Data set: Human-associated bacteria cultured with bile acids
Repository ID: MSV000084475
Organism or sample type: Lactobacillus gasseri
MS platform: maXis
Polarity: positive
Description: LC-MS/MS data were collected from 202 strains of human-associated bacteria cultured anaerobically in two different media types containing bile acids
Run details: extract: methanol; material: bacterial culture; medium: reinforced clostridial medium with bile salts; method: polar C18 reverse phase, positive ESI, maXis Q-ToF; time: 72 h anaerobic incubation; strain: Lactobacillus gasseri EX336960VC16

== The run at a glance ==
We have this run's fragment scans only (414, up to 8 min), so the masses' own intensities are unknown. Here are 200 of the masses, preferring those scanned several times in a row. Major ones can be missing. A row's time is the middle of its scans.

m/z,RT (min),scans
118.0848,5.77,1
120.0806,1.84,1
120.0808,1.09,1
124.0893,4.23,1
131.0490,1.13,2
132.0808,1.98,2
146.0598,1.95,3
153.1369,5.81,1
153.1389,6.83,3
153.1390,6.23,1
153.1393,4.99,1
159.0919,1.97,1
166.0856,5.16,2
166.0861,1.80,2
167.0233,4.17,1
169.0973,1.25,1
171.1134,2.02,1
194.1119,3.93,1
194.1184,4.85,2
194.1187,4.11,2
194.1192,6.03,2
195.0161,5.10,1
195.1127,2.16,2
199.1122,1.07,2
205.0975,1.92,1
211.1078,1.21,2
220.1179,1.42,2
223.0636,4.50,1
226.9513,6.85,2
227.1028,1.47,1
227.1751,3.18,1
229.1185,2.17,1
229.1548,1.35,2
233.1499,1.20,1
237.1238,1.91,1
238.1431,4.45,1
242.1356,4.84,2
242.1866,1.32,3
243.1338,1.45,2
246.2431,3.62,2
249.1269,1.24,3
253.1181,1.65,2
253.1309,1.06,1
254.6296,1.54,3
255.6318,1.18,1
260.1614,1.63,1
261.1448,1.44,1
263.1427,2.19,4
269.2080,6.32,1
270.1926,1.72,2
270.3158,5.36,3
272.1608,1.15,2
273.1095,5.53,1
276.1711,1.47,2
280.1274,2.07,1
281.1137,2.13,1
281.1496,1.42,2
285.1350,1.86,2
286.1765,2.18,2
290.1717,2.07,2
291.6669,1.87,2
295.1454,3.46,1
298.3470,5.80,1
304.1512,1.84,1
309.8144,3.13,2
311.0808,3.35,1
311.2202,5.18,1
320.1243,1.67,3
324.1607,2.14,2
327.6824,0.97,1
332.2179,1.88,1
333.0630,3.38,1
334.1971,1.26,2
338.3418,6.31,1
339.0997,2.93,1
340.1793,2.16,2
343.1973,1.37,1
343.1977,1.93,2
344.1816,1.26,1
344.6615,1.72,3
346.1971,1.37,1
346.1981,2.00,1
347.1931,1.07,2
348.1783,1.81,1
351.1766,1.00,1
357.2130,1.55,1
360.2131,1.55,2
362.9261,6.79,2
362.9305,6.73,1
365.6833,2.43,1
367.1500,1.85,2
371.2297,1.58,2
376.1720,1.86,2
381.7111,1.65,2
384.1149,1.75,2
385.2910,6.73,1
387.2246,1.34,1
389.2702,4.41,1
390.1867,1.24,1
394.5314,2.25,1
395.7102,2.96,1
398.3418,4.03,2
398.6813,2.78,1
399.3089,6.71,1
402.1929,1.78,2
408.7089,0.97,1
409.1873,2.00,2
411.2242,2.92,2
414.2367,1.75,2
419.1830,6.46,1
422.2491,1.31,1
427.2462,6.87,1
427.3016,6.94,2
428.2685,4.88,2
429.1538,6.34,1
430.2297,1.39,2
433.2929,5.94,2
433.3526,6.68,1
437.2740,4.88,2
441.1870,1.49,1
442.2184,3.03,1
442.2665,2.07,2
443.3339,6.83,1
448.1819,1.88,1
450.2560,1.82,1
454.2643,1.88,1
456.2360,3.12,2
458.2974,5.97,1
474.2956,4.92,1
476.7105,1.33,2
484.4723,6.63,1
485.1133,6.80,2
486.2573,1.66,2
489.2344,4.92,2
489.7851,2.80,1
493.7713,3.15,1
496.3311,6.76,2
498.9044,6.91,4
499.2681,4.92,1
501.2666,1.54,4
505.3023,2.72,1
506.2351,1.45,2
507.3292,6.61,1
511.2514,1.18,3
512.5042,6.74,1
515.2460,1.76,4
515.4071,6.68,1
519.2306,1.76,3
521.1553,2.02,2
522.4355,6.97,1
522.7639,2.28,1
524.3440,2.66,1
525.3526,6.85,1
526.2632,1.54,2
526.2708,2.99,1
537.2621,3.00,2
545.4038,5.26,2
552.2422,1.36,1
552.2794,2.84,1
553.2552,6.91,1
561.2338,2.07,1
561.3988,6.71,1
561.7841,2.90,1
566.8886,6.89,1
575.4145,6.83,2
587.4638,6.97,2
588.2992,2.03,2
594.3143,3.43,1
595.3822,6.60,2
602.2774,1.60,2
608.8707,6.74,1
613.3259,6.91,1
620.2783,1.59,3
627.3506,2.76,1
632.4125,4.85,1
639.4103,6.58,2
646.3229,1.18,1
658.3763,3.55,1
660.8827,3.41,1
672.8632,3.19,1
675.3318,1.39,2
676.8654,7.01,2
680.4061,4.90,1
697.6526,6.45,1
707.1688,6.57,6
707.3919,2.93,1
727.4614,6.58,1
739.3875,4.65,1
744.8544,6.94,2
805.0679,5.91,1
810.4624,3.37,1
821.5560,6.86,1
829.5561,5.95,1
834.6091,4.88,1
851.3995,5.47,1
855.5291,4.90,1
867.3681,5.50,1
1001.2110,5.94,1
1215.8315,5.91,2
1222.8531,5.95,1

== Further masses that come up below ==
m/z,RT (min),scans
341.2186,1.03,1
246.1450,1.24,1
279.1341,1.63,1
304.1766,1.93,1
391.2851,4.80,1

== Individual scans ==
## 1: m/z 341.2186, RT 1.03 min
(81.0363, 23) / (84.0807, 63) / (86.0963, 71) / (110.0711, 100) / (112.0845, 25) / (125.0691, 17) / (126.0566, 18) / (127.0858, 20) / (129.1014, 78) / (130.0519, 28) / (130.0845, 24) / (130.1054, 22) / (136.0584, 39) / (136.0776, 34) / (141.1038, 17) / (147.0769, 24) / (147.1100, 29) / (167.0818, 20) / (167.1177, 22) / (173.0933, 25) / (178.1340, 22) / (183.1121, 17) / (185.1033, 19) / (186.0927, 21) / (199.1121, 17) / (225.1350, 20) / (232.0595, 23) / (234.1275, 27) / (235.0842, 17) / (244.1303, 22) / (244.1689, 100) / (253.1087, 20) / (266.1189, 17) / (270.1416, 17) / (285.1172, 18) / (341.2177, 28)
Tentatively prolylprolyllysine, NCCCCC(NC(=O)C1CCCN1C(=O)C1CCCN1)C(=O)O or a related isomer (C16H28N4O4, [M+H]+). This scan alone may not settle the call.
Ranked candidates for C16H28N4O4 [M+H]+: prolylprolyllysine, NCCCCC(NC(=O)C1CCCN1C(=O)C1CCCN1)C(=O)O: 32%; other: 68%
Annotated peaks: 84.0807 C5H10N+; 86.0963 C5H12N+; 110.0711 C5H8N3+; 127.0858 C6H11N2O+; 129.1014 C6H13N2O+; 130.0519 C8H6N2+•; 147.0769 C5H11N2O3+ (loss of C11H18N2O); 167.0818 C8H11N2O2+ (loss of C8H18N2O2); 167.1177 C9H15N2O+ (loss of C7H14N2O3); 178.1340 C10H16N3+ (loss of C6H13NO4); 183.1121 C9H15N2O2+ (loss of C7H14N2O2); 185.1033 C7H13N4O2+ (loss of C9H16O2); 199.1121 C14H15O+; 225.1350 C10H17N4O2+ (loss of C6H12O2); 244.1303 C10H18N3O4+ (loss of C6H11N); 244.1689 C14H20N4+•; 341.2177 C16H29N4O4+ precursor

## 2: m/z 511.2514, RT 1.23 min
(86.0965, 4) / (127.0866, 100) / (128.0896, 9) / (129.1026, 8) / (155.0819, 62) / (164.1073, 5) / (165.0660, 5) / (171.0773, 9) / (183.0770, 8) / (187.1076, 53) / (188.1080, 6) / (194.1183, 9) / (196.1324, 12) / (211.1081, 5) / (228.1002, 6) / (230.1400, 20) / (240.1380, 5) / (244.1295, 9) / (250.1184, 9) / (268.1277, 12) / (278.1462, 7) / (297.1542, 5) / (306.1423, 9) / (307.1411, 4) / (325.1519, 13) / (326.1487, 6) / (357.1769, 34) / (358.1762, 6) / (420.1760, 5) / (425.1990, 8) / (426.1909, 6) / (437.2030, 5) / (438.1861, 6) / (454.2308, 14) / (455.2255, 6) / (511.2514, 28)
Tentatively CC(NC(=O)C1CCCN1C(=O)CNC(=O)C1CC(O)CN1C(=O)C1CCCN1C(=O)CN)C(=O)O or a related isomer (C22H34N6O8, [M+H]+).
Annotated peaks: 86.0965 C5H12N+; 127.0866 C6H11N2O+; 129.1026 C6H13N2O+; 155.0819 C7H11N2O2+; 164.1073 C10H14NO+; 165.0660 C8H9N2O2+; 183.0770 C8H11N2O3+; 187.1076 C8H15N2O3+; 194.1183 C11H16NO2+; 196.1324 C11H18NO2+; 211.1081 C10H15N2O3+; 230.1400 C12H16N5+; 240.1380 C16H18NO+; 244.1295 C10H18N3O4+; 250.1184 C12H16N3O3+; 278.1462 C9H20N5O5+; 357.1769 C15H25N4O6+ (loss of C7H10N2O2); 358.1762 C19H24N3O4+ (loss of C3H11N3O4); 420.1760 C20H26N3O7+ (loss of C2H9N3O); 437.2030 C20H29N4O7+ (loss of C2H6N2O); 438.1861 C20H28N3O8+ (loss of C2H7N3); 454.2308 C20H32N5O7+ (loss of C2H3NO); 455.2255 C19H31N6O7+ (loss of C3H4O); 511.2514 C22H35N6O8+ precursor

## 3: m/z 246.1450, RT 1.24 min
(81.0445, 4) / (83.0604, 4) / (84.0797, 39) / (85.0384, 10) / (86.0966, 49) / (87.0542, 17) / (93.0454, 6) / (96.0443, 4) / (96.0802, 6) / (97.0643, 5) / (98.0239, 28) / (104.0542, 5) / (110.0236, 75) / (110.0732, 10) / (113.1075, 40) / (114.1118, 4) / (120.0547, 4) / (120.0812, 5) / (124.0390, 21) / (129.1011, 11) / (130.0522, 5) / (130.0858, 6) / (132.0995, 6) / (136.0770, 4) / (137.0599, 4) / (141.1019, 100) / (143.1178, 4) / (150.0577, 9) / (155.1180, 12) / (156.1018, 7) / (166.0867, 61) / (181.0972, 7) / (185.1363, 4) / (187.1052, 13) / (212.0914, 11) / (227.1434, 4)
Tentatively Asn-Leu, CC(C)CC(NC(=O)C(N)CC(N)=O)C(=O)O or a related isomer (C10H19N3O4, [M+H]+). Class: Carboxylic acids and derivatives.
Annotated peaks: 84.0797 C5H10N+ (loss of C5H10N2O4); 86.0966 C5H12N+ (loss of C5H8N2O4); 87.0542 C3H7N2O+ (loss of C7H13NO3); 93.0454 C5H5N2+; 96.0443 C5H6NO+ (loss of C5H14N2O3); 96.0802 C6H10N+ (loss of C4H10N2O4); 97.0643 C6H9O+ (loss of C4H11N3O3); 98.0239 C4H4NO2+ (loss of C6H16N2O2); 110.0236 C5H4NO2+; 113.1075 C6H13N2+ (loss of C4H7NO4); 120.0812 C8H10N+; 124.0390 C6H6NO2+; 129.1011 C6H13N2O+ (loss of C4H7NO3); 130.0858 C6H12NO2+ (loss of C4H8N2O2); 137.0599 C8H9O2+; 141.1019 C7H13N2O+ (loss of C3H7NO3); 155.1180 C8H15N2O+ (loss of C2H5NO3); 156.1018 C8H14NO2+ (loss of C2H6N2O2); 166.0867 C9H12NO2+; 181.0972 C9H13N2O2+

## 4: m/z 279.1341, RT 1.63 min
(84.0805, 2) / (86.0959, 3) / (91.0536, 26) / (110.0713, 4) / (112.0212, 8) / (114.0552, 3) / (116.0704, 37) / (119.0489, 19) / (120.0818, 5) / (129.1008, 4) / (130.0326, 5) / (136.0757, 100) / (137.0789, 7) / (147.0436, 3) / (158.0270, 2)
[M+H]+ of C14H18N2O4. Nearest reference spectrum tyrosyl-proline, NC(Cc1ccc(O)cc1)C(=O)N1CCCC1C(=O)O; the fit is partial, so an isomer is as likely.
Annotated peaks: 84.0805 C5H10N+ (loss of C9H9NO4); 86.0959 C5H12N+ (loss of C9H7NO4); 91.0536 C7H7+ (loss of C7H12N2O4); 114.0552 C5H8NO2+ (loss of C9H11NO2); 116.0704 C5H10NO2+ (loss of C9H9NO2); 119.0489 C8H7O+ (loss of C6H12N2O3); 136.0757 C8H10NO+ (loss of C6H9NO3); 147.0436 C9H7O2+ (loss of C5H12N2O2)

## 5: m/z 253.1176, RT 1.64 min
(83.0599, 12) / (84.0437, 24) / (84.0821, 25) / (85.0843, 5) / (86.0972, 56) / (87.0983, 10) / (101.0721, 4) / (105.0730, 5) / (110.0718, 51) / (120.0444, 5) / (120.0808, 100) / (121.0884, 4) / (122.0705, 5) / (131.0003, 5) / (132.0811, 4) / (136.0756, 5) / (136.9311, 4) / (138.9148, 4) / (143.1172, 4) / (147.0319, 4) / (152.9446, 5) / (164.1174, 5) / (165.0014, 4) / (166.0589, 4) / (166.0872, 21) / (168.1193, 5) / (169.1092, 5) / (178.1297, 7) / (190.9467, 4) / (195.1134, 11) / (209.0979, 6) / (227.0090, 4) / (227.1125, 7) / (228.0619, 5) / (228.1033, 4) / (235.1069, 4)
Tentatively Ser-phe, NC(CO)C(=O)NC(Cc1ccccc1)C(=O)O or a related isomer (C12H16N2O4, [M+H]+). Class: Carboxylic acids and derivatives.
Ranked candidates for C12H16N2O4 [M+H]+: Ser-phe, NC(CO)C(=O)NC(Cc1ccccc1)C(=O)O: 27%; H-Phe-Ser-OH, NC(Cc1ccccc1)C(=O)NC(CO)C(=O)O: 5%; other: 68%
Annotated peaks: 83.0599 C4H7N2+ (loss of C8H10O4); 84.0437 C4H6NO+ (loss of C8H11NO3); 86.0972 C5H12N+ (loss of C7H5NO4); 120.0444 C7H6NO+ (loss of C5H11NO3); 120.0808 C8H10N+ (loss of C4H7NO4); 132.0811 C9H10N+ (loss of C3H7NO4); 136.0756 C8H10NO+ (loss of C4H7NO3); 195.1134 C10H15N2O2+ (loss of C2H2O2); 235.1069 C12H15N2O3+ (loss of H2O)

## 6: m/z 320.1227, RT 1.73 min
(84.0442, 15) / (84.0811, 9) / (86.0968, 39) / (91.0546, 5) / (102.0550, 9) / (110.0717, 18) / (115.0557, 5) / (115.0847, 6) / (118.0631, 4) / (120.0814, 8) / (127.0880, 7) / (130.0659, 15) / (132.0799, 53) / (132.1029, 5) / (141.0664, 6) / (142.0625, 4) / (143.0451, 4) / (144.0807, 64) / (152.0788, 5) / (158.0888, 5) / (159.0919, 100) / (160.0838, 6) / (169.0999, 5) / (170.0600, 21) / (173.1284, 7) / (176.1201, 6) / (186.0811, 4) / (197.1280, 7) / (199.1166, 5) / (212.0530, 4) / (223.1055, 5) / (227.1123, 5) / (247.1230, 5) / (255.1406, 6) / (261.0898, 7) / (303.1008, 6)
Likely Tryptophyl-Aspartate, NC(Cc1c[nH]c2ccccc12)C(=O)NC(CC(=O)O)C(=O)O or a close isomer (C15H17N3O5, [M+H]+). Class: Carboxylic acids and derivatives.
Annotated peaks: 84.0442 C4H6NO+; 84.0811 C5H10N+; 86.0968 C5H12N+; 91.0546 C7H7+; 102.0550 C4H8NO2+; 110.0717 C5H8N3+; 120.0814 C8H10N+; 130.0659 C9H8N+ (loss of C6H10N2O5); 132.0799 C9H10N+ (loss of C6H8N2O5); 141.0664 C6H9N2O2+ (loss of C9H9NO3); 143.0451 C5H7N2O3+ (loss of C10H11NO2); 144.0807 C10H10N+ (loss of C5H8N2O5); 159.0919 C10H11N2+ (loss of C5H7NO5); 169.0999 C13H13+ (loss of C2H5N3O5); 170.0600 C11H8NO+ (loss of C4H10N2O4)

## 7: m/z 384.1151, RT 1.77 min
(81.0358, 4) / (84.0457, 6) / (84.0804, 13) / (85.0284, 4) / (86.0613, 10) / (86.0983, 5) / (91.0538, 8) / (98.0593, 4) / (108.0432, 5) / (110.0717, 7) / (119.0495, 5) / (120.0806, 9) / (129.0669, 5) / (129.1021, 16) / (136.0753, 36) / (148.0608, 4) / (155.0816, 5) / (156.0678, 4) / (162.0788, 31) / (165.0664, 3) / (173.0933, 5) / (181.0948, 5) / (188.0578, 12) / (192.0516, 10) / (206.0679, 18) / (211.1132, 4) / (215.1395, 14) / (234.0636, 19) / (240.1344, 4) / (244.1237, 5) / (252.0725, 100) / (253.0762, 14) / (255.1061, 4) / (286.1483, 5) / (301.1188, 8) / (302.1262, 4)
Likely S-N6-succinyladenosine, O=C(O)CC(Nc1ncnc2c1ncn2C1OC(CO)C(O)C1O)C(=O)O (C14H17N5O8, [M+H]+). Class: Purine nucleosides.
Ranked candidates for C14H17N5O8 [M+H]+: S-N6-succinyladenosine, O=C(O)CC(Nc1ncnc2c1ncn2C1OC(CO)C(O)C1O)C(=O)O: 79%; other: 21%
Annotated peaks: 84.0804 C5H10N+; 85.0284 C4H5O2+; 91.0538 C7H7+; 110.0717 C5H8N3+; 119.0495 C8H7O+; 120.0806 C8H10N+; 129.1021 C6H13N2O+; 136.0753 C8H10NO+; 155.0816 C7H11N2O2+; 162.0788 C9H10N2O+•; 188.0578 C10H8N2O2+•; 192.0516 C7H6N5O2+ (loss of C7H12O6); 206.0679 C8H8N5O2+ (loss of C6H10O6); 234.0636 C11H10N2O4+•; 252.0725 C9H10N5O4+ from *n1cnc2c(NC(CC(=O)O)C(=O)O)ncnc21

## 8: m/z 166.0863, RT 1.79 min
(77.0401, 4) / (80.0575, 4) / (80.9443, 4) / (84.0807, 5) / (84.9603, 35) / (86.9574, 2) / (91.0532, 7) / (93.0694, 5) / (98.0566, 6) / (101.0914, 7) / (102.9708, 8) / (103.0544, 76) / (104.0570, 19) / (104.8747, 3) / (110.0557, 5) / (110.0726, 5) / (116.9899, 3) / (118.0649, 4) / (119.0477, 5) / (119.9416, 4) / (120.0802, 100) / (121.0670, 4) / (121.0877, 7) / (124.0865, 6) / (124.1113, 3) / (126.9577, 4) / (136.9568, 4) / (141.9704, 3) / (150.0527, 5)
Likely Phenylalanine, NC(Cc1ccccc1)C(=O)O (C9H11NO2, [M+H]+).
Ranked candidates for C9H11NO2 [M+H]+: Phenylalanine, NC(Cc1ccccc1)C(=O)O: 85%; other: 15%
Annotated peaks: 84.0807 C5H10N+ (loss of C4H2O2); 91.0532 C7H7+ benzyl/tropylium; 93.0694 C7H9+ from *Cc1ccccc1; 103.0544 C8H7+ (loss of CH5NO2); 120.0802 C8H10N+ phenylalanine immonium

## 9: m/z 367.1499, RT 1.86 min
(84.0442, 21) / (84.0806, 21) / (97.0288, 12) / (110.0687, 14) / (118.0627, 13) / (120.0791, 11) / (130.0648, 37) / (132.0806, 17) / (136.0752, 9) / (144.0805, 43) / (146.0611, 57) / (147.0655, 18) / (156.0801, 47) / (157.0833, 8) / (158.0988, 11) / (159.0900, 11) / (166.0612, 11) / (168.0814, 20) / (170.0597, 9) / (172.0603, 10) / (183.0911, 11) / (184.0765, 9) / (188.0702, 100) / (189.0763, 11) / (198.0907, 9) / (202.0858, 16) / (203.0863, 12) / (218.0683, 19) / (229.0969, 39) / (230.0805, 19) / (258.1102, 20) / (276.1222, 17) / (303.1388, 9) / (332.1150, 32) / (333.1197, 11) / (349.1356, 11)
Tentatively 1-beta-D-Glucopyranosyl-L-tryptophan, NC(Cc1cn(C2OC(CO)C(O)C(O)C2O)c2ccccc12)C(=O)O (C17H22N2O7, [M+H]+).
Ranked candidates for C17H22N2O7 [M+H]+: 1-beta-D-Glucopyranosyl-L-tryptophan, NC(Cc1cn(C2OC(CO)C(O)C(O)C2O)c2ccccc12)C(=O)O: 69%; Tryptophan 2-C-mannoside, NC(Cc1c(C2OC(CO)C(O)C(O)C2O)[nH]c2ccccc12)C(=O)O: 9%; other: 22%
Annotated peaks: 84.0442 C4H6NO+; 84.0806 C5H10N+; 97.0288 C5H5O2+; 130.0648 C9H8N+; 132.0806 C9H10N+; 136.0752 C8H10NO+; 144.0805 C10H10N+; 156.0801 C11H10N+; 166.0612 C9H10O3+•; 168.0814 C12H10N+ (loss of C5H13NO7); 170.0597 C11H8NO+ (loss of C6H15NO6); 172.0603 C7H10NO4+ (loss of C10H13NO3); 183.0911 C12H11N2+ (loss of C5H12O7); 184.0765 C12H10NO+ (loss of C5H13NO6); 188.0702 C11H10NO2+ (loss of C6H13NO5); 198.0907 C13H12NO+ (loss of C4H11NO6); 202.0858 C12H12NO2+ (loss of C5H11NO5); 203.0863 C16H11+; 218.0683 C11H10N2O3+•; 229.0969 C13H13N2O2+ (loss of C4H10O5); 230.0805 C13H12NO3+ (loss of C4H11NO4); 258.1102 C12H18O6+•; 276.1222 C15H18NO4+ (loss of C2H5NO3)

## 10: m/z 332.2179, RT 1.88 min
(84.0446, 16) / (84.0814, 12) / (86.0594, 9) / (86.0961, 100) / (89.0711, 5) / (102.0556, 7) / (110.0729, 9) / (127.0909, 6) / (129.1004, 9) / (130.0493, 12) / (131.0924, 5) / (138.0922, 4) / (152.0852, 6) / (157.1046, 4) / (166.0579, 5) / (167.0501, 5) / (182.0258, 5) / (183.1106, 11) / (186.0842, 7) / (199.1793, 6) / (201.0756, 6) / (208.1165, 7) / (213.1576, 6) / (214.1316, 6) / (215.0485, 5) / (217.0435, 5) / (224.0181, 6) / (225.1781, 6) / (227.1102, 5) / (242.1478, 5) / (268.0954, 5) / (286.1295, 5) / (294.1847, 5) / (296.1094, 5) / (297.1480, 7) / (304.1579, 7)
Tentatively Marimastat, CNC(=O)C(NC(=O)C(CC(C)C)C(O)C(=O)NO)C(C)(C)C (C15H29N3O5, [M+H]+).
Ranked candidates for C15H29N3O5 [M+H]+: Marimastat, CNC(=O)C(NC(=O)C(CC(C)C)C(O)C(=O)NO)C(C)(C)C: 56%; other: 44%
Annotated peaks: 84.0446 C4H6NO+; 84.0814 C5H10N+; 86.0594 C4H8NO+; 86.0961 C5H12N+; 89.0711 C3H9N2O+; 102.0556 C4H8NO2+; 130.0493 C5H8NO3+; 199.1793 C11H23N2O+ (loss of C4H7NO4); 201.0756 C9H13O5+ (loss of C6H17N3); 208.1165 C8H18NO5+ (loss of C7H12N2)

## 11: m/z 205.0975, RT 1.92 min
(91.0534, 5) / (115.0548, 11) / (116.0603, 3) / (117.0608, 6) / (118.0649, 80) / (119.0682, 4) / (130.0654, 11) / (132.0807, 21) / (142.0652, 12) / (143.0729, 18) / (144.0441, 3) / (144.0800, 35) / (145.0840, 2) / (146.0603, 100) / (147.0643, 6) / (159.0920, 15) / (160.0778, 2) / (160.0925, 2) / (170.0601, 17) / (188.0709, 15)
Neutral formula C11H12N2O2 ([M+H]+); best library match Tryptophan, SMILES NC(Cc1c[nH]c2ccccc12)C(=O)O.
Annotated peaks: 91.0534 C7H7+ (loss of C4H6N2O2); 115.0548 C9H7+ (loss of C2H6N2O2); 118.0649 C8H8N+ from *c1c[nH]c2ccccc12; 130.0654 C9H8N+ indolylmethyl (quinolinium); 132.0807 C9H10N+ from *Cc1c[nH]c2ccccc12; 142.0652 C10H8N+ (loss of CH5NO2); 143.0729 C10H9N+•; 144.0800 C10H10N+ (loss of CH3NO2); 146.0603 C9H8NO+ (loss of C2H5NO); 159.0920 C10H11N2+ tryptophan immonium; 170.0601 C11H8NO+ (loss of H2O + NH3); 188.0709 C11H10NO2+ (loss of NH3)

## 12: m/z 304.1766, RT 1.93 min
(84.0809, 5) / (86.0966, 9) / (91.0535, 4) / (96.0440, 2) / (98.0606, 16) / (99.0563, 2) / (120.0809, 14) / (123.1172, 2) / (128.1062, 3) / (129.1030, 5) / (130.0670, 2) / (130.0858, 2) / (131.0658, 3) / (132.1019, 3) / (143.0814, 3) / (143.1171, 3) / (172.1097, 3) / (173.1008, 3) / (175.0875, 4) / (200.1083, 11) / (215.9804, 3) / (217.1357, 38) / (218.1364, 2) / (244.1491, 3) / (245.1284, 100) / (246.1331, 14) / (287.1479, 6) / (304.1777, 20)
Likely N=C(N)NCCCC1NC(=O)C(Cc2ccccc2)NC1=O or a close isomer (C15H21N5O2, [M+H]+). Class: Carboxylic acids and derivatives.
Annotated peaks: 84.0809 C5H10N+; 86.0966 C5H12N+; 91.0535 C7H7+; 98.0606 C5H8NO+; 120.0809 C8H10N+ (loss of C7H12N4O2); 129.1030 C6H13N2O+ (loss of C9H9N3O); 245.1284 C14H17N2O2+ (loss of CH5N3); 304.1777 C15H22N5O2+ precursor

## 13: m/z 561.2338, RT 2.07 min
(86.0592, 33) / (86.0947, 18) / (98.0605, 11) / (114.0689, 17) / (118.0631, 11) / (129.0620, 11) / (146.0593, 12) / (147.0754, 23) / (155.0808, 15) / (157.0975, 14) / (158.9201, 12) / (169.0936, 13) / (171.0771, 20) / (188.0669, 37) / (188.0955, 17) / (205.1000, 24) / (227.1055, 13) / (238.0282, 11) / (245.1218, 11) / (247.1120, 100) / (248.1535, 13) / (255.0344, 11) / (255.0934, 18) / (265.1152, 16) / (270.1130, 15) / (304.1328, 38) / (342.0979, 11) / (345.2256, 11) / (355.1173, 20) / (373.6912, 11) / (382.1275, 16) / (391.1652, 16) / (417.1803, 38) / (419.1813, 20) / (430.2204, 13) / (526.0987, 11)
Likely phosphoramidon, CC(C)CC(NP(=O)(O)OC1OC(C)C(O)C(O)C1O)C(=O)NC(Cc1c[nH]c2ccccc12)C(=O)O or a close isomer (C23H34N3O10P, [M+NH4]+). This scan alone may not settle the call.
Ranked candidates for C23H34N3O10P [M+NH4]+: phosphoramidon, CC(C)CC(NP(=O)(O)OC1OC(C)C(O)C(O)C1O)C(=O)NC(Cc1c[nH]c2ccccc12)C(=O)O: 40%; other: 60%
Annotated peaks: 86.0592 C4H8NO+; 98.0605 C5H8NO+; 146.0593 C9H8NO+; 147.0754 C5H11N2O3+; 155.0808 C7H11N2O2+; 157.0975 C7H13N2O2+; 205.1000 C16H13+; 247.1120 C18H15O+; 270.1130 C16H16NO3+; 342.0979 C14H19N2O6P+•; 391.1652 C21H28O5P+ (loss of C2H10N4O5)

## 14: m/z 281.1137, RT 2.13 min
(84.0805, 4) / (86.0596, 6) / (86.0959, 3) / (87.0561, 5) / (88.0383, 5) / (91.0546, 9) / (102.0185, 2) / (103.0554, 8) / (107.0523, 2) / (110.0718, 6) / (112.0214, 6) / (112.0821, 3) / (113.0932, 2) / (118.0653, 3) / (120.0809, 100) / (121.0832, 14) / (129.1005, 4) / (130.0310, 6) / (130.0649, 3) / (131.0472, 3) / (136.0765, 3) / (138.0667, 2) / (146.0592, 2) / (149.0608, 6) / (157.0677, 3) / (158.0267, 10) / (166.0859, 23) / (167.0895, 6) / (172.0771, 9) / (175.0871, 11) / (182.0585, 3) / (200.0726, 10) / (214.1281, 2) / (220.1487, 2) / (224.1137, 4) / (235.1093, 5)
Asp-Phe, NC(CC(=O)O)C(=O)NC(Cc1ccccc1)C(=O)O or a close isomer (C13H16N2O5, [M+H]+). Class: Carboxylic acids and derivatives.
Annotated peaks: 84.0805 C5H10N+ (loss of C8H7NO5); 86.0596 C4H8NO+ (loss of C9H9NO4); 87.0561 C3H7N2O+ (loss of C10H10O4); 88.0383 C3H6NO2+ (loss of C10H11NO3); 91.0546 C7H7+ (loss of C6H10N2O5); 120.0809 C8H10N+ (loss of C5H7NO5); 166.0859 C9H12NO2+ (loss of C4H5NO3); 175.0871 C10H11N2O+ (loss of C3H6O4)

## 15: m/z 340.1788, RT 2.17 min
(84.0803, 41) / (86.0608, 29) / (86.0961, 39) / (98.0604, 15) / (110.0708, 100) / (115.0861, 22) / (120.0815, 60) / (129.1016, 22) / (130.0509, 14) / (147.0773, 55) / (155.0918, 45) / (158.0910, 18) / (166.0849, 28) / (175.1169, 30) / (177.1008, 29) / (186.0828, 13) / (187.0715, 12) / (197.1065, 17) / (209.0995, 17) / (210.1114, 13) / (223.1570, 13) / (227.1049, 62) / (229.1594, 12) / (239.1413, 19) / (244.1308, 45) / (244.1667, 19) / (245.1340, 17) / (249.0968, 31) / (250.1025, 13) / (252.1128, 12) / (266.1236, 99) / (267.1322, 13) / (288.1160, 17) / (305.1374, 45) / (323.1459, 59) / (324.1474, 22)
Tentatively Alogliptin, Cn1c(=O)cc(N2CCCC(N)C2)n(Cc2ccccc2C#N)c1=O or a related isomer (C18H21N5O2, [M+H]+). This scan alone may not settle the call.
Ranked candidates for C18H21N5O2 [M+H]+: Alogliptin, Cn1c(=O)cc(N2CCCC(N)C2)n(Cc2ccccc2C#N)c1=O: 35%; other: 65%
Annotated peaks: 84.0803 C5H10N+; 86.0608 C4H8NO+; 86.0961 C5H12N+; 98.0604 C5H8NO+; 110.0708 C5H8N3+; 115.0861 C5H11N2O+; 120.0815 C8H10N+; 129.1016 C6H13N2O+; 155.0918 C6H11N4O+ (loss of C12H11NO); 166.0849 C7H10N4O+•; 177.1008 C8H11N5+•; 197.1065 C13H13N2+ (loss of C5H9N3O2); 210.1114 C9H14N4O2+•; 227.1049 C13H13N3O+•; 244.1308 C13H16N4O+•; 244.1667 C14H20N4+•; 252.1128 C15H14N3O+ (loss of C3H8N2O)

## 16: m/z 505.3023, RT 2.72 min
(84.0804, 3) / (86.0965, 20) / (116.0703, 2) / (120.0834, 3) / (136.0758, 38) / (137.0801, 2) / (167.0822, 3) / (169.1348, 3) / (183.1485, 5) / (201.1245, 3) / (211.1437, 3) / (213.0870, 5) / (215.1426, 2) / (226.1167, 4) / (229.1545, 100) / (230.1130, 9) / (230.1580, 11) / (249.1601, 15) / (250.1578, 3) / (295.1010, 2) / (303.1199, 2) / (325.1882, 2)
Tentatively CCC(C)C(NC(=O)C1CCCN1C(=O)C(NC(=O)C(N)Cc1ccc(O)cc1)C(C)CC)C(=O)O or a related isomer (C26H40N4O6, [M+H]+).
Ranked candidates for C26H40N4O6 [M+H]+: CCC(C)C(NC(=O)C1CCCN1C(=O)C(NC(=O)C(N)Cc1ccc(O)cc1)C(C)CC)C(=O)O: 38%; CCC(C)C(NC(=O)C1CCCN1C(=O)C(CC(C)C)NC(=O)C(N)Cc1ccc(O)cc1)C(=O)O (in silico): 3%; CCC(C)C(NC(=O)C(N)Cc1ccc(O)cc1)C(=O)N1CCCC1C(=O)NC(CC(C)C)C(=O)O (in silico): 3%; other: 56%
Annotated peaks: 86.0965 C5H12N+; 136.0758 C8H10NO+; 183.1485 C10H19N2O+; 213.0870 C9H13N2O4+; 229.1545 C11H21N2O3+; 230.1130 C9H16N3O4+; 249.1601 C14H21N2O2+

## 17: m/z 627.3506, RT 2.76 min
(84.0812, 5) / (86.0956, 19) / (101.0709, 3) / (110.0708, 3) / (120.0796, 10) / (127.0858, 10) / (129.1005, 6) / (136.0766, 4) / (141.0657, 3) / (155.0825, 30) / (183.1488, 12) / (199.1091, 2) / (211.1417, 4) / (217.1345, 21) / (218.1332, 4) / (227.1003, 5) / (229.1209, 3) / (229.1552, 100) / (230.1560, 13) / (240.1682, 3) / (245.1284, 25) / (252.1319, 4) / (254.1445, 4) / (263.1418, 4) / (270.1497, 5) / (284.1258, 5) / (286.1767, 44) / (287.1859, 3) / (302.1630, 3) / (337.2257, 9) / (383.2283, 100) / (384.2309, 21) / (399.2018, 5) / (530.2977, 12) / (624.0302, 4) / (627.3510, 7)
Likely Isoleucine, L-prolyl-phenylalanyl-prolylglycyl-prolyl-, CCC(C)C(NC(=O)C1CCCN1C(=O)CNC(=O)C1CCCN1C(=O)C(Cc1ccccc1)NC(=O)C1CCCN1)C(=O)O or a close isomer (C32H46N6O7, [M+H]+). Class: Polypeptides.
Annotated peaks: 84.0812 C5H10N+; 86.0956 C5H12N+; 120.0796 C8H10N+; 127.0858 C6H11N2O+; 183.1488 C10H19N2O+; 217.1345 C13H17N2O+; 229.1552 C11H21N2O3+; 245.1284 C14H17N2O2+; 263.1418 C19H19O+; 270.1497 C17H20NO2+; 286.1767 C13H24N3O4+; 383.2283 C18H31N4O5+; 399.2018 C21H27N4O4+; 530.2977 C27H40N5O6+ (loss of C5H7NO); 627.3510 C32H47N6O7+ precursor

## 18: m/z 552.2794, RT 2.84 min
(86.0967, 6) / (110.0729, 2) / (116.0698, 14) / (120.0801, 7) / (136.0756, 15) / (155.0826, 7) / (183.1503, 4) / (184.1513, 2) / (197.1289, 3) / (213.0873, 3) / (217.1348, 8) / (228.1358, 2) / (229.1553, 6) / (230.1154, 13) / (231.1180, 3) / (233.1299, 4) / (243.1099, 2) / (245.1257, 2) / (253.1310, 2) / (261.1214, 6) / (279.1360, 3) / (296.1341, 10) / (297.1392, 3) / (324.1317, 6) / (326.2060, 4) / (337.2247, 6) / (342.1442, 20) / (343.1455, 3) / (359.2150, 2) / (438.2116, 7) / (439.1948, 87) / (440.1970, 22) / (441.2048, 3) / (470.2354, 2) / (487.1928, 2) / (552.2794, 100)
Tentatively CCC(C)C(NC(=O)C1CCCN1C(=O)C(Cc1ccccc1)NC(=O)C1CCCN1C(=O)CN)C(=O)O or a related isomer (C27H39N5O6, [M+Na]+).
Ranked candidates for C27H39N5O6 [M+Na]+: CCC(C)C(NC(=O)C1CCCN1C(=O)C(Cc1ccccc1)NC(=O)C1CCCN1C(=O)CN)C(=O)O: 11%; CC(C)CC(NC(=O)C1CCCN1C(=O)C(Cc1ccccc1)NC(=O)C1CCCN1C(=O)CN)C(=O)O: 5%; other: 84%
Annotated peaks: 86.0967 C5H12N+; 116.0698 C5H10NO2+; 120.0801 C8H10N+; 136.0756 C8H10NO+; 230.1154 C12H17NNaO2+; 261.1214 C12H18N2NaO3+; 552.2794 C27H39N5NaO6+ precursor

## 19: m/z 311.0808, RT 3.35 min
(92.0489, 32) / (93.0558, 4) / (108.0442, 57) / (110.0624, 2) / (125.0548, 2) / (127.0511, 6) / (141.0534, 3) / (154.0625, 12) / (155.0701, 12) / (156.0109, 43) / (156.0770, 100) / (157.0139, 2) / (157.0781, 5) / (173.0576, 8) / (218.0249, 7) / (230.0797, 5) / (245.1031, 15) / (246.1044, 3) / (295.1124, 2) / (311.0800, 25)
Sulfadimethoxine, C12H14N4O4S, [M+H]+, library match (level 2). SMILES COc1cc(NS(=O)(=O)c2ccc(N)cc2)nc(OC)n1 The isomer Sulfadoxine (COc1ncnc(NS(=O)(=O)c2ccc(N)cc2)c1OC) fits about as well. (Benzenoids > Benzene and substituted derivatives).
Annotated peaks: 92.0489 C6H6N+; 108.0442 C6H6NO+; 125.0548 C2H9N2O4+ (loss of C10H6N2S); 154.0625 C8H10O3+•; 155.0701 C8H11O3+ (loss of C4H4N4OS); 156.0109 C6H6NO2S+ (loss of C6H9N3O2); 156.0770 C6H10N3O2+ (loss of C6H5NO2S); 245.1031 C12H13N4O2+ (loss of H2O2S); 311.0800 C12H15N4O4S+ precursor

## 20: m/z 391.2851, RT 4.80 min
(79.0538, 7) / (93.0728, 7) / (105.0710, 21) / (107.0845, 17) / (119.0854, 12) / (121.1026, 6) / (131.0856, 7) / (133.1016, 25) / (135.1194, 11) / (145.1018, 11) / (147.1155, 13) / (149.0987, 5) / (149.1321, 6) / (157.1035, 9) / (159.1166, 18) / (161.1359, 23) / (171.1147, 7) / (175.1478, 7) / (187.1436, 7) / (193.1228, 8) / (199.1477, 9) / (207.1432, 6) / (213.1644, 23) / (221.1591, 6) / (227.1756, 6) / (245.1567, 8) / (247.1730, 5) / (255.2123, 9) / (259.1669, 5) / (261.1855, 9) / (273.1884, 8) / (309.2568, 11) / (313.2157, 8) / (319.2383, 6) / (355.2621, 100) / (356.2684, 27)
[M+H-H2O]+ of cholic acid (C24H40O5); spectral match. CC(CCC(=O)O)C1CCC2C3C(O)CC4CC(O)CCC4(C)C3CC(O)C12C Ambiguous: Cygnocholic acid (CC(CCC(=O)O)C1CC(O)C2C3C(O)CC4CC(O)CCC4(C)C3CCC12C) fits too.
Annotated peaks: 107.0845 C8H11+; 119.0854 C9H11+; 131.0856 C10H11+; 133.1016 C10H13+; 145.1018 C11H13+; 149.1321 C11H17+; 159.1166 C12H15+; 175.1478 C13H19+; 193.1228 C12H17O2+ (loss of C12H22O2); 199.1477 C15H19+ (loss of C9H20O4); 213.1644 C16H21+ (loss of C8H18O4); 261.1855 C17H25O2+ (loss of C7H14O2); 309.2568 C23H33+; 313.2157 C21H29O2+; 355.2621 C24H35O2+ (loss of 2 H2O)

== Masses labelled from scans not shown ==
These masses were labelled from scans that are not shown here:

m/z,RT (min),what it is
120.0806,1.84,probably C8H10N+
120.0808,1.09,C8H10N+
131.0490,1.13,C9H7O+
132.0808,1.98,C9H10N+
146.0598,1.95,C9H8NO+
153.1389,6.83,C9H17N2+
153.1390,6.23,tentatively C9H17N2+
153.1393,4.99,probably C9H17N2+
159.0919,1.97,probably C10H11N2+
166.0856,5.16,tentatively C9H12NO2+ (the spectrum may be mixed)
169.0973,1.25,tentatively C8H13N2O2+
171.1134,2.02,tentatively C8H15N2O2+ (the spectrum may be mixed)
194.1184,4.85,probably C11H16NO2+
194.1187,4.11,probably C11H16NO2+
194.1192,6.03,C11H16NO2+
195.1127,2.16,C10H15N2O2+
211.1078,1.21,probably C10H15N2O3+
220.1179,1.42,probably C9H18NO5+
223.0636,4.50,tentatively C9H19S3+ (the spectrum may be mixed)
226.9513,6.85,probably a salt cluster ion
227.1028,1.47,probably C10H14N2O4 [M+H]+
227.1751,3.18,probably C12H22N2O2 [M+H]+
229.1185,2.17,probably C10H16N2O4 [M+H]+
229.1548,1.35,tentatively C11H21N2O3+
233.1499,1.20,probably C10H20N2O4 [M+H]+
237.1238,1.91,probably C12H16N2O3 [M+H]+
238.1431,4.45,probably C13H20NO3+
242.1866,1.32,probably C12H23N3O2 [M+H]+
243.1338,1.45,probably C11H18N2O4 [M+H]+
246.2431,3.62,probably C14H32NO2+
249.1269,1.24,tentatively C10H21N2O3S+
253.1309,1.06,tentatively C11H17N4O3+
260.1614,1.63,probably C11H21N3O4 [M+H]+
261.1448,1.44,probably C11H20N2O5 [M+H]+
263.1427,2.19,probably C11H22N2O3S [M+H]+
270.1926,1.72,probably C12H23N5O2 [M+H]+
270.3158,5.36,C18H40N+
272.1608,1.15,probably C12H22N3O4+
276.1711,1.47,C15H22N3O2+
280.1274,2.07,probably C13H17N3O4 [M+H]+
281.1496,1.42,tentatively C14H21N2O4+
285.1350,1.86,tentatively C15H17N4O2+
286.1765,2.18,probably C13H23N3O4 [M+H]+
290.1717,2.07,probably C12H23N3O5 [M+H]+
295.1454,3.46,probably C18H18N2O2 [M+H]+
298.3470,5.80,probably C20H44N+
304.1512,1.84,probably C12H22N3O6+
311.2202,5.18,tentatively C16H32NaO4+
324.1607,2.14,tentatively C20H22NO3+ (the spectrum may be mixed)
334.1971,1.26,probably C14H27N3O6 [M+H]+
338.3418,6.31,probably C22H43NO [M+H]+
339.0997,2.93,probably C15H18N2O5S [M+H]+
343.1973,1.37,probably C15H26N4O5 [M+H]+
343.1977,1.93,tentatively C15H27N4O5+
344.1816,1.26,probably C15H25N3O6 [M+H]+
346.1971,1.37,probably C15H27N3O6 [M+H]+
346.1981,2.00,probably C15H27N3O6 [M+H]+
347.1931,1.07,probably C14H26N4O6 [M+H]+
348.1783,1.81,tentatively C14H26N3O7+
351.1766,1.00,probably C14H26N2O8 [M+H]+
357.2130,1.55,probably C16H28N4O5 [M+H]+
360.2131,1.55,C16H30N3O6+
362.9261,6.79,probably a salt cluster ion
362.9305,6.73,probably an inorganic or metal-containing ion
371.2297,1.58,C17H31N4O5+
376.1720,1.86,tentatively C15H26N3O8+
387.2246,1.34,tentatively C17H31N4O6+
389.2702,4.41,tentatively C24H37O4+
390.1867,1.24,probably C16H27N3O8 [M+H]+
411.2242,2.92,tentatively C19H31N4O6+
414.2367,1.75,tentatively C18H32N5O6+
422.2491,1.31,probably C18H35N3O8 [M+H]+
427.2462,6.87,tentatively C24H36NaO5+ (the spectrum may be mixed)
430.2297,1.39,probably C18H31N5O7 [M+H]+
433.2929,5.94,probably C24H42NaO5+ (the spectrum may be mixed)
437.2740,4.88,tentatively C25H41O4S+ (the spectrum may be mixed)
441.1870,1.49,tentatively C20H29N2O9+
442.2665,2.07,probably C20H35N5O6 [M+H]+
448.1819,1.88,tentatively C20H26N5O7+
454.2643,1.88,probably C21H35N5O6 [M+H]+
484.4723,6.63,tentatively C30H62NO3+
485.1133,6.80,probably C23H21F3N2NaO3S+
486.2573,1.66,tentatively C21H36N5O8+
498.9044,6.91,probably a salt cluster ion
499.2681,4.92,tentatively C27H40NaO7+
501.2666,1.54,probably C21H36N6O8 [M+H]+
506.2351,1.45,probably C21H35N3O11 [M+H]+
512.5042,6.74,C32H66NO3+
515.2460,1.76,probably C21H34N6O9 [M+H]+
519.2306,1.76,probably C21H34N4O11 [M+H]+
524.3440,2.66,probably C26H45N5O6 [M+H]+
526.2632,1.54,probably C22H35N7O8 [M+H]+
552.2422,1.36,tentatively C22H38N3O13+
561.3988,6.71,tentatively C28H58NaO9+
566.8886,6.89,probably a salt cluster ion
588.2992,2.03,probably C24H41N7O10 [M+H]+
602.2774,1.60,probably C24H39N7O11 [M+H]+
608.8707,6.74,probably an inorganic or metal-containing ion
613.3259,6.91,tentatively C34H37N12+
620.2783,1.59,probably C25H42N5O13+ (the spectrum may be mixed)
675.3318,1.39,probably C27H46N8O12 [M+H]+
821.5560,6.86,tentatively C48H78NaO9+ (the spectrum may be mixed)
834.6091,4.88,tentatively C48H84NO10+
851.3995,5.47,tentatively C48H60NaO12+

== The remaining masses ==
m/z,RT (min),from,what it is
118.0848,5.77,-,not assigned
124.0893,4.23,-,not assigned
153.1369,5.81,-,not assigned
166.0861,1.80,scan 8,"likely Phenylalanine, C9H11NO2 [M+H]+"
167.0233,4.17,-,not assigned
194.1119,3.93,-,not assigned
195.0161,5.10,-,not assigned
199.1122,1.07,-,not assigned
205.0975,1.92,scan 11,"putatively Tryptophan, C11H12N2O2 [M+H]+"
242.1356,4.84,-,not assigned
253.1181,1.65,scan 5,"tentatively Ser-phe or an isomer, C12H16N2O4 [M+H]+"
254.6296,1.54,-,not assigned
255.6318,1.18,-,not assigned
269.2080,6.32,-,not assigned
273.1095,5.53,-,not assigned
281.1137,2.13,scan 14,"Asp-Phe or an isomer, C13H16N2O5 [M+H]+"
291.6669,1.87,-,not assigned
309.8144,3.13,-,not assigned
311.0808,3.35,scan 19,"putatively Sulfadimethoxine or an isomer, C12H14N4O4S [M+H]+, often an added standard"
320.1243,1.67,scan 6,"likely Tryptophyl-Aspartate or an isomer, C15H17N3O5 [M+H]+"
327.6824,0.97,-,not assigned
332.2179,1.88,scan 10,"tentatively Marimastat, C15H29N3O5 [M+H]+"
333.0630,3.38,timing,"probably [M+Na]+ of the molecule that gives 311.0808 (putatively Sulfadimethoxine or an isomer), often an added standard"
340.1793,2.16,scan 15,"tentatively Alogliptin or an isomer, C18H21N5O2 [M+H]+"
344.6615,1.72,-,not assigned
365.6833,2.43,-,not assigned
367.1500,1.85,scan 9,"tentatively 1-beta-D-Glucopyranosyl-L-tryptophan, C17H22N2O7 [M+H]+"
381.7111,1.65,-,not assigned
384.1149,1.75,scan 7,"likely S-N6-succinyladenosine, C14H17N5O8 [M+H]+"
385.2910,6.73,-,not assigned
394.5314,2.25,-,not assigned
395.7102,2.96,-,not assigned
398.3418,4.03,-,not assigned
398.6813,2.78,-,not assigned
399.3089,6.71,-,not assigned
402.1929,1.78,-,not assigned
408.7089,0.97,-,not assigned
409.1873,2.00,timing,probably [2M+H]+ of the molecule that gives 205.0975 (putatively Tryptophan)
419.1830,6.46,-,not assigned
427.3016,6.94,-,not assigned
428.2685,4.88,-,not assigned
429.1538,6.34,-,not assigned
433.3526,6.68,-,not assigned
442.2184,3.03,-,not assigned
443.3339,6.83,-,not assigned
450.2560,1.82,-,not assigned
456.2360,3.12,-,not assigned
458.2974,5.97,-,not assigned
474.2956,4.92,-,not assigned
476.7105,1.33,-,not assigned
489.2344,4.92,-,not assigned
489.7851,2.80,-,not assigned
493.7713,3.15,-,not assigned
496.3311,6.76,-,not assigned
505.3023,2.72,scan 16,"tentatively CCC(C)C(NC(=O)C1CCCN1C(=O)C(NC(=O)C(N)Cc1ccc(O)cc1)C(C)CC)C(=O)O or an isomer, C26H40N4O6 [M+H]+"
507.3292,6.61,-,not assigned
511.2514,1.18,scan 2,"tentatively CC(NC(=O)C1CCCN1C(=O)CNC(=O)C1CC(O)CN1C(=O)C1CCCN1C(=O)CN)C(=O)O or an isomer, C22H34N6O8 [M+H]+"
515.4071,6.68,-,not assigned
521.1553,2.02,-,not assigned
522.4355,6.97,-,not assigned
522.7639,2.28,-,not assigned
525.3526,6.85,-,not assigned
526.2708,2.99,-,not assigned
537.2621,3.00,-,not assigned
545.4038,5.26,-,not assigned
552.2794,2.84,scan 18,"tentatively CCC(C)C(NC(=O)C1CCCN1C(=O)C(Cc1ccccc1)NC(=O)C1CCCN1C(=O)CN)C(=O)O or an isomer, C27H39N5O6 [M+Na]+"
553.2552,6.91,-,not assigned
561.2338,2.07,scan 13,"likely phosphoramidon or an isomer, C23H34N3O10P [M+NH4]+"
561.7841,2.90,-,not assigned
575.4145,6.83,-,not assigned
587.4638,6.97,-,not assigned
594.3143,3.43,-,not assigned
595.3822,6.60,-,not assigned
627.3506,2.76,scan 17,"likely Isoleucine, L-prolyl-phenylalanyl-prolylglycyl-prolyl- or an isomer, C32H46N6O7 [M+H]+"
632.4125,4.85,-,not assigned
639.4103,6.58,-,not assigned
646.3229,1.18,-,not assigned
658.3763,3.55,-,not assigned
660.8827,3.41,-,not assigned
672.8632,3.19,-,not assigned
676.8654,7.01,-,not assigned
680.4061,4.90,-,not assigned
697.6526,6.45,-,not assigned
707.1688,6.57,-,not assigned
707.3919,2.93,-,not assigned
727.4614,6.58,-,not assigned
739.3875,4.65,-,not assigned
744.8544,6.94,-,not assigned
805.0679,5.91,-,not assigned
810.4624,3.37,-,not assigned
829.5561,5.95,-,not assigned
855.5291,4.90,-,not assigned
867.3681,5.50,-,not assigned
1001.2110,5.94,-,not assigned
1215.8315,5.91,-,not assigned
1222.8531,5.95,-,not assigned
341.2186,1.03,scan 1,"tentatively prolylprolyllysine or an isomer, C16H28N4O4 [M+H]+"
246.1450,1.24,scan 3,"tentatively Asn-Leu or an isomer, C10H19N3O4 [M+H]+"
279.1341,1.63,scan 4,"tentatively tyrosyl-proline or an isomer, C14H18N2O4 [M+H]+"
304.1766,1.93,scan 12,"likely N=C(N)NCCCC1NC(=O)C(Cc2ccccc2)NC1=O or an isomer, C15H21N5O2 [M+H]+"
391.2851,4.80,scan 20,"putatively cholic acid or an isomer, C24H40O5 [M+H-H2O]+"

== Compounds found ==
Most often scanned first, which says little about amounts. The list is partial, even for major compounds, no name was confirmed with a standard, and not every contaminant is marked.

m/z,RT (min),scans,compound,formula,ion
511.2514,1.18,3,tentatively CC(NC(=O)C1CCCN1C(=O)CNC(=O)C1CC(O)CN1C(=O)C1CCCN1C(=O)CN)C(=O)O or an isomer,C22H34N6O8,[M+H]+
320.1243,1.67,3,likely Tryptophyl-Aspartate or an isomer,C15H17N3O5,[M+H]+
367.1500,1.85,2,tentatively 1-beta-D-Glucopyranosyl-L-tryptophan,C17H22N2O7,[M+H]+
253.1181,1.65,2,tentatively Ser-phe or an isomer,C12H16N2O4,[M+H]+
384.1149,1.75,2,likely S-N6-succinyladenosine,C14H17N5O8,[M+H]+
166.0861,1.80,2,likely Phenylalanine,C9H11NO2,[M+H]+
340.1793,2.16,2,tentatively Alogliptin or an isomer,C18H21N5O2,[M+H]+
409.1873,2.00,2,putatively Tryptophan,C11H12N2O2,probably [2M+H]+
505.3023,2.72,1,tentatively CCC(C)C(NC(=O)C1CCCN1C(=O)C(NC(=O)C(N)Cc1ccc(O)cc1)C(C)CC)C(=O)O or an isomer,C26H40N4O6,[M+H]+
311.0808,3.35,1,"putatively Sulfadimethoxine or an isomer, often an added standard",C12H14N4O4S,[M+H]+
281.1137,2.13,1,Asp-Phe or an isomer,C13H16N2O5,[M+H]+
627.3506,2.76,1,"likely Isoleucine, L-prolyl-phenylalanyl-prolylglycyl-prolyl- or an isomer",C32H46N6O7,[M+H]+
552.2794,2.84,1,tentatively CCC(C)C(NC(=O)C1CCCN1C(=O)C(Cc1ccccc1)NC(=O)C1CCCN1C(=O)CN)C(=O)O or an isomer,C27H39N5O6,[M+Na]+
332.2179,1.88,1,tentatively Marimastat,C15H29N3O5,[M+H]+
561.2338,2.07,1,likely phosphoramidon or an isomer,C23H34N3O10P,[M+NH4]+
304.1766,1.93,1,likely N=C(N)NCCCC1NC(=O)C(Cc2ccccc2)NC1=O or an isomer,C15H21N5O2,[M+H]+
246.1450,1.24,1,tentatively Asn-Leu or an isomer,C10H19N3O4,[M+H]+
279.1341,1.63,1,tentatively tyrosyl-proline or an isomer,C14H18N2O4,[M+H]+
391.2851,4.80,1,putatively cholic acid or an isomer,C24H40O5,[M+H-H2O]+
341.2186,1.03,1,tentatively prolylprolyllysine or an isomer,C16H28N4O4,[M+H]+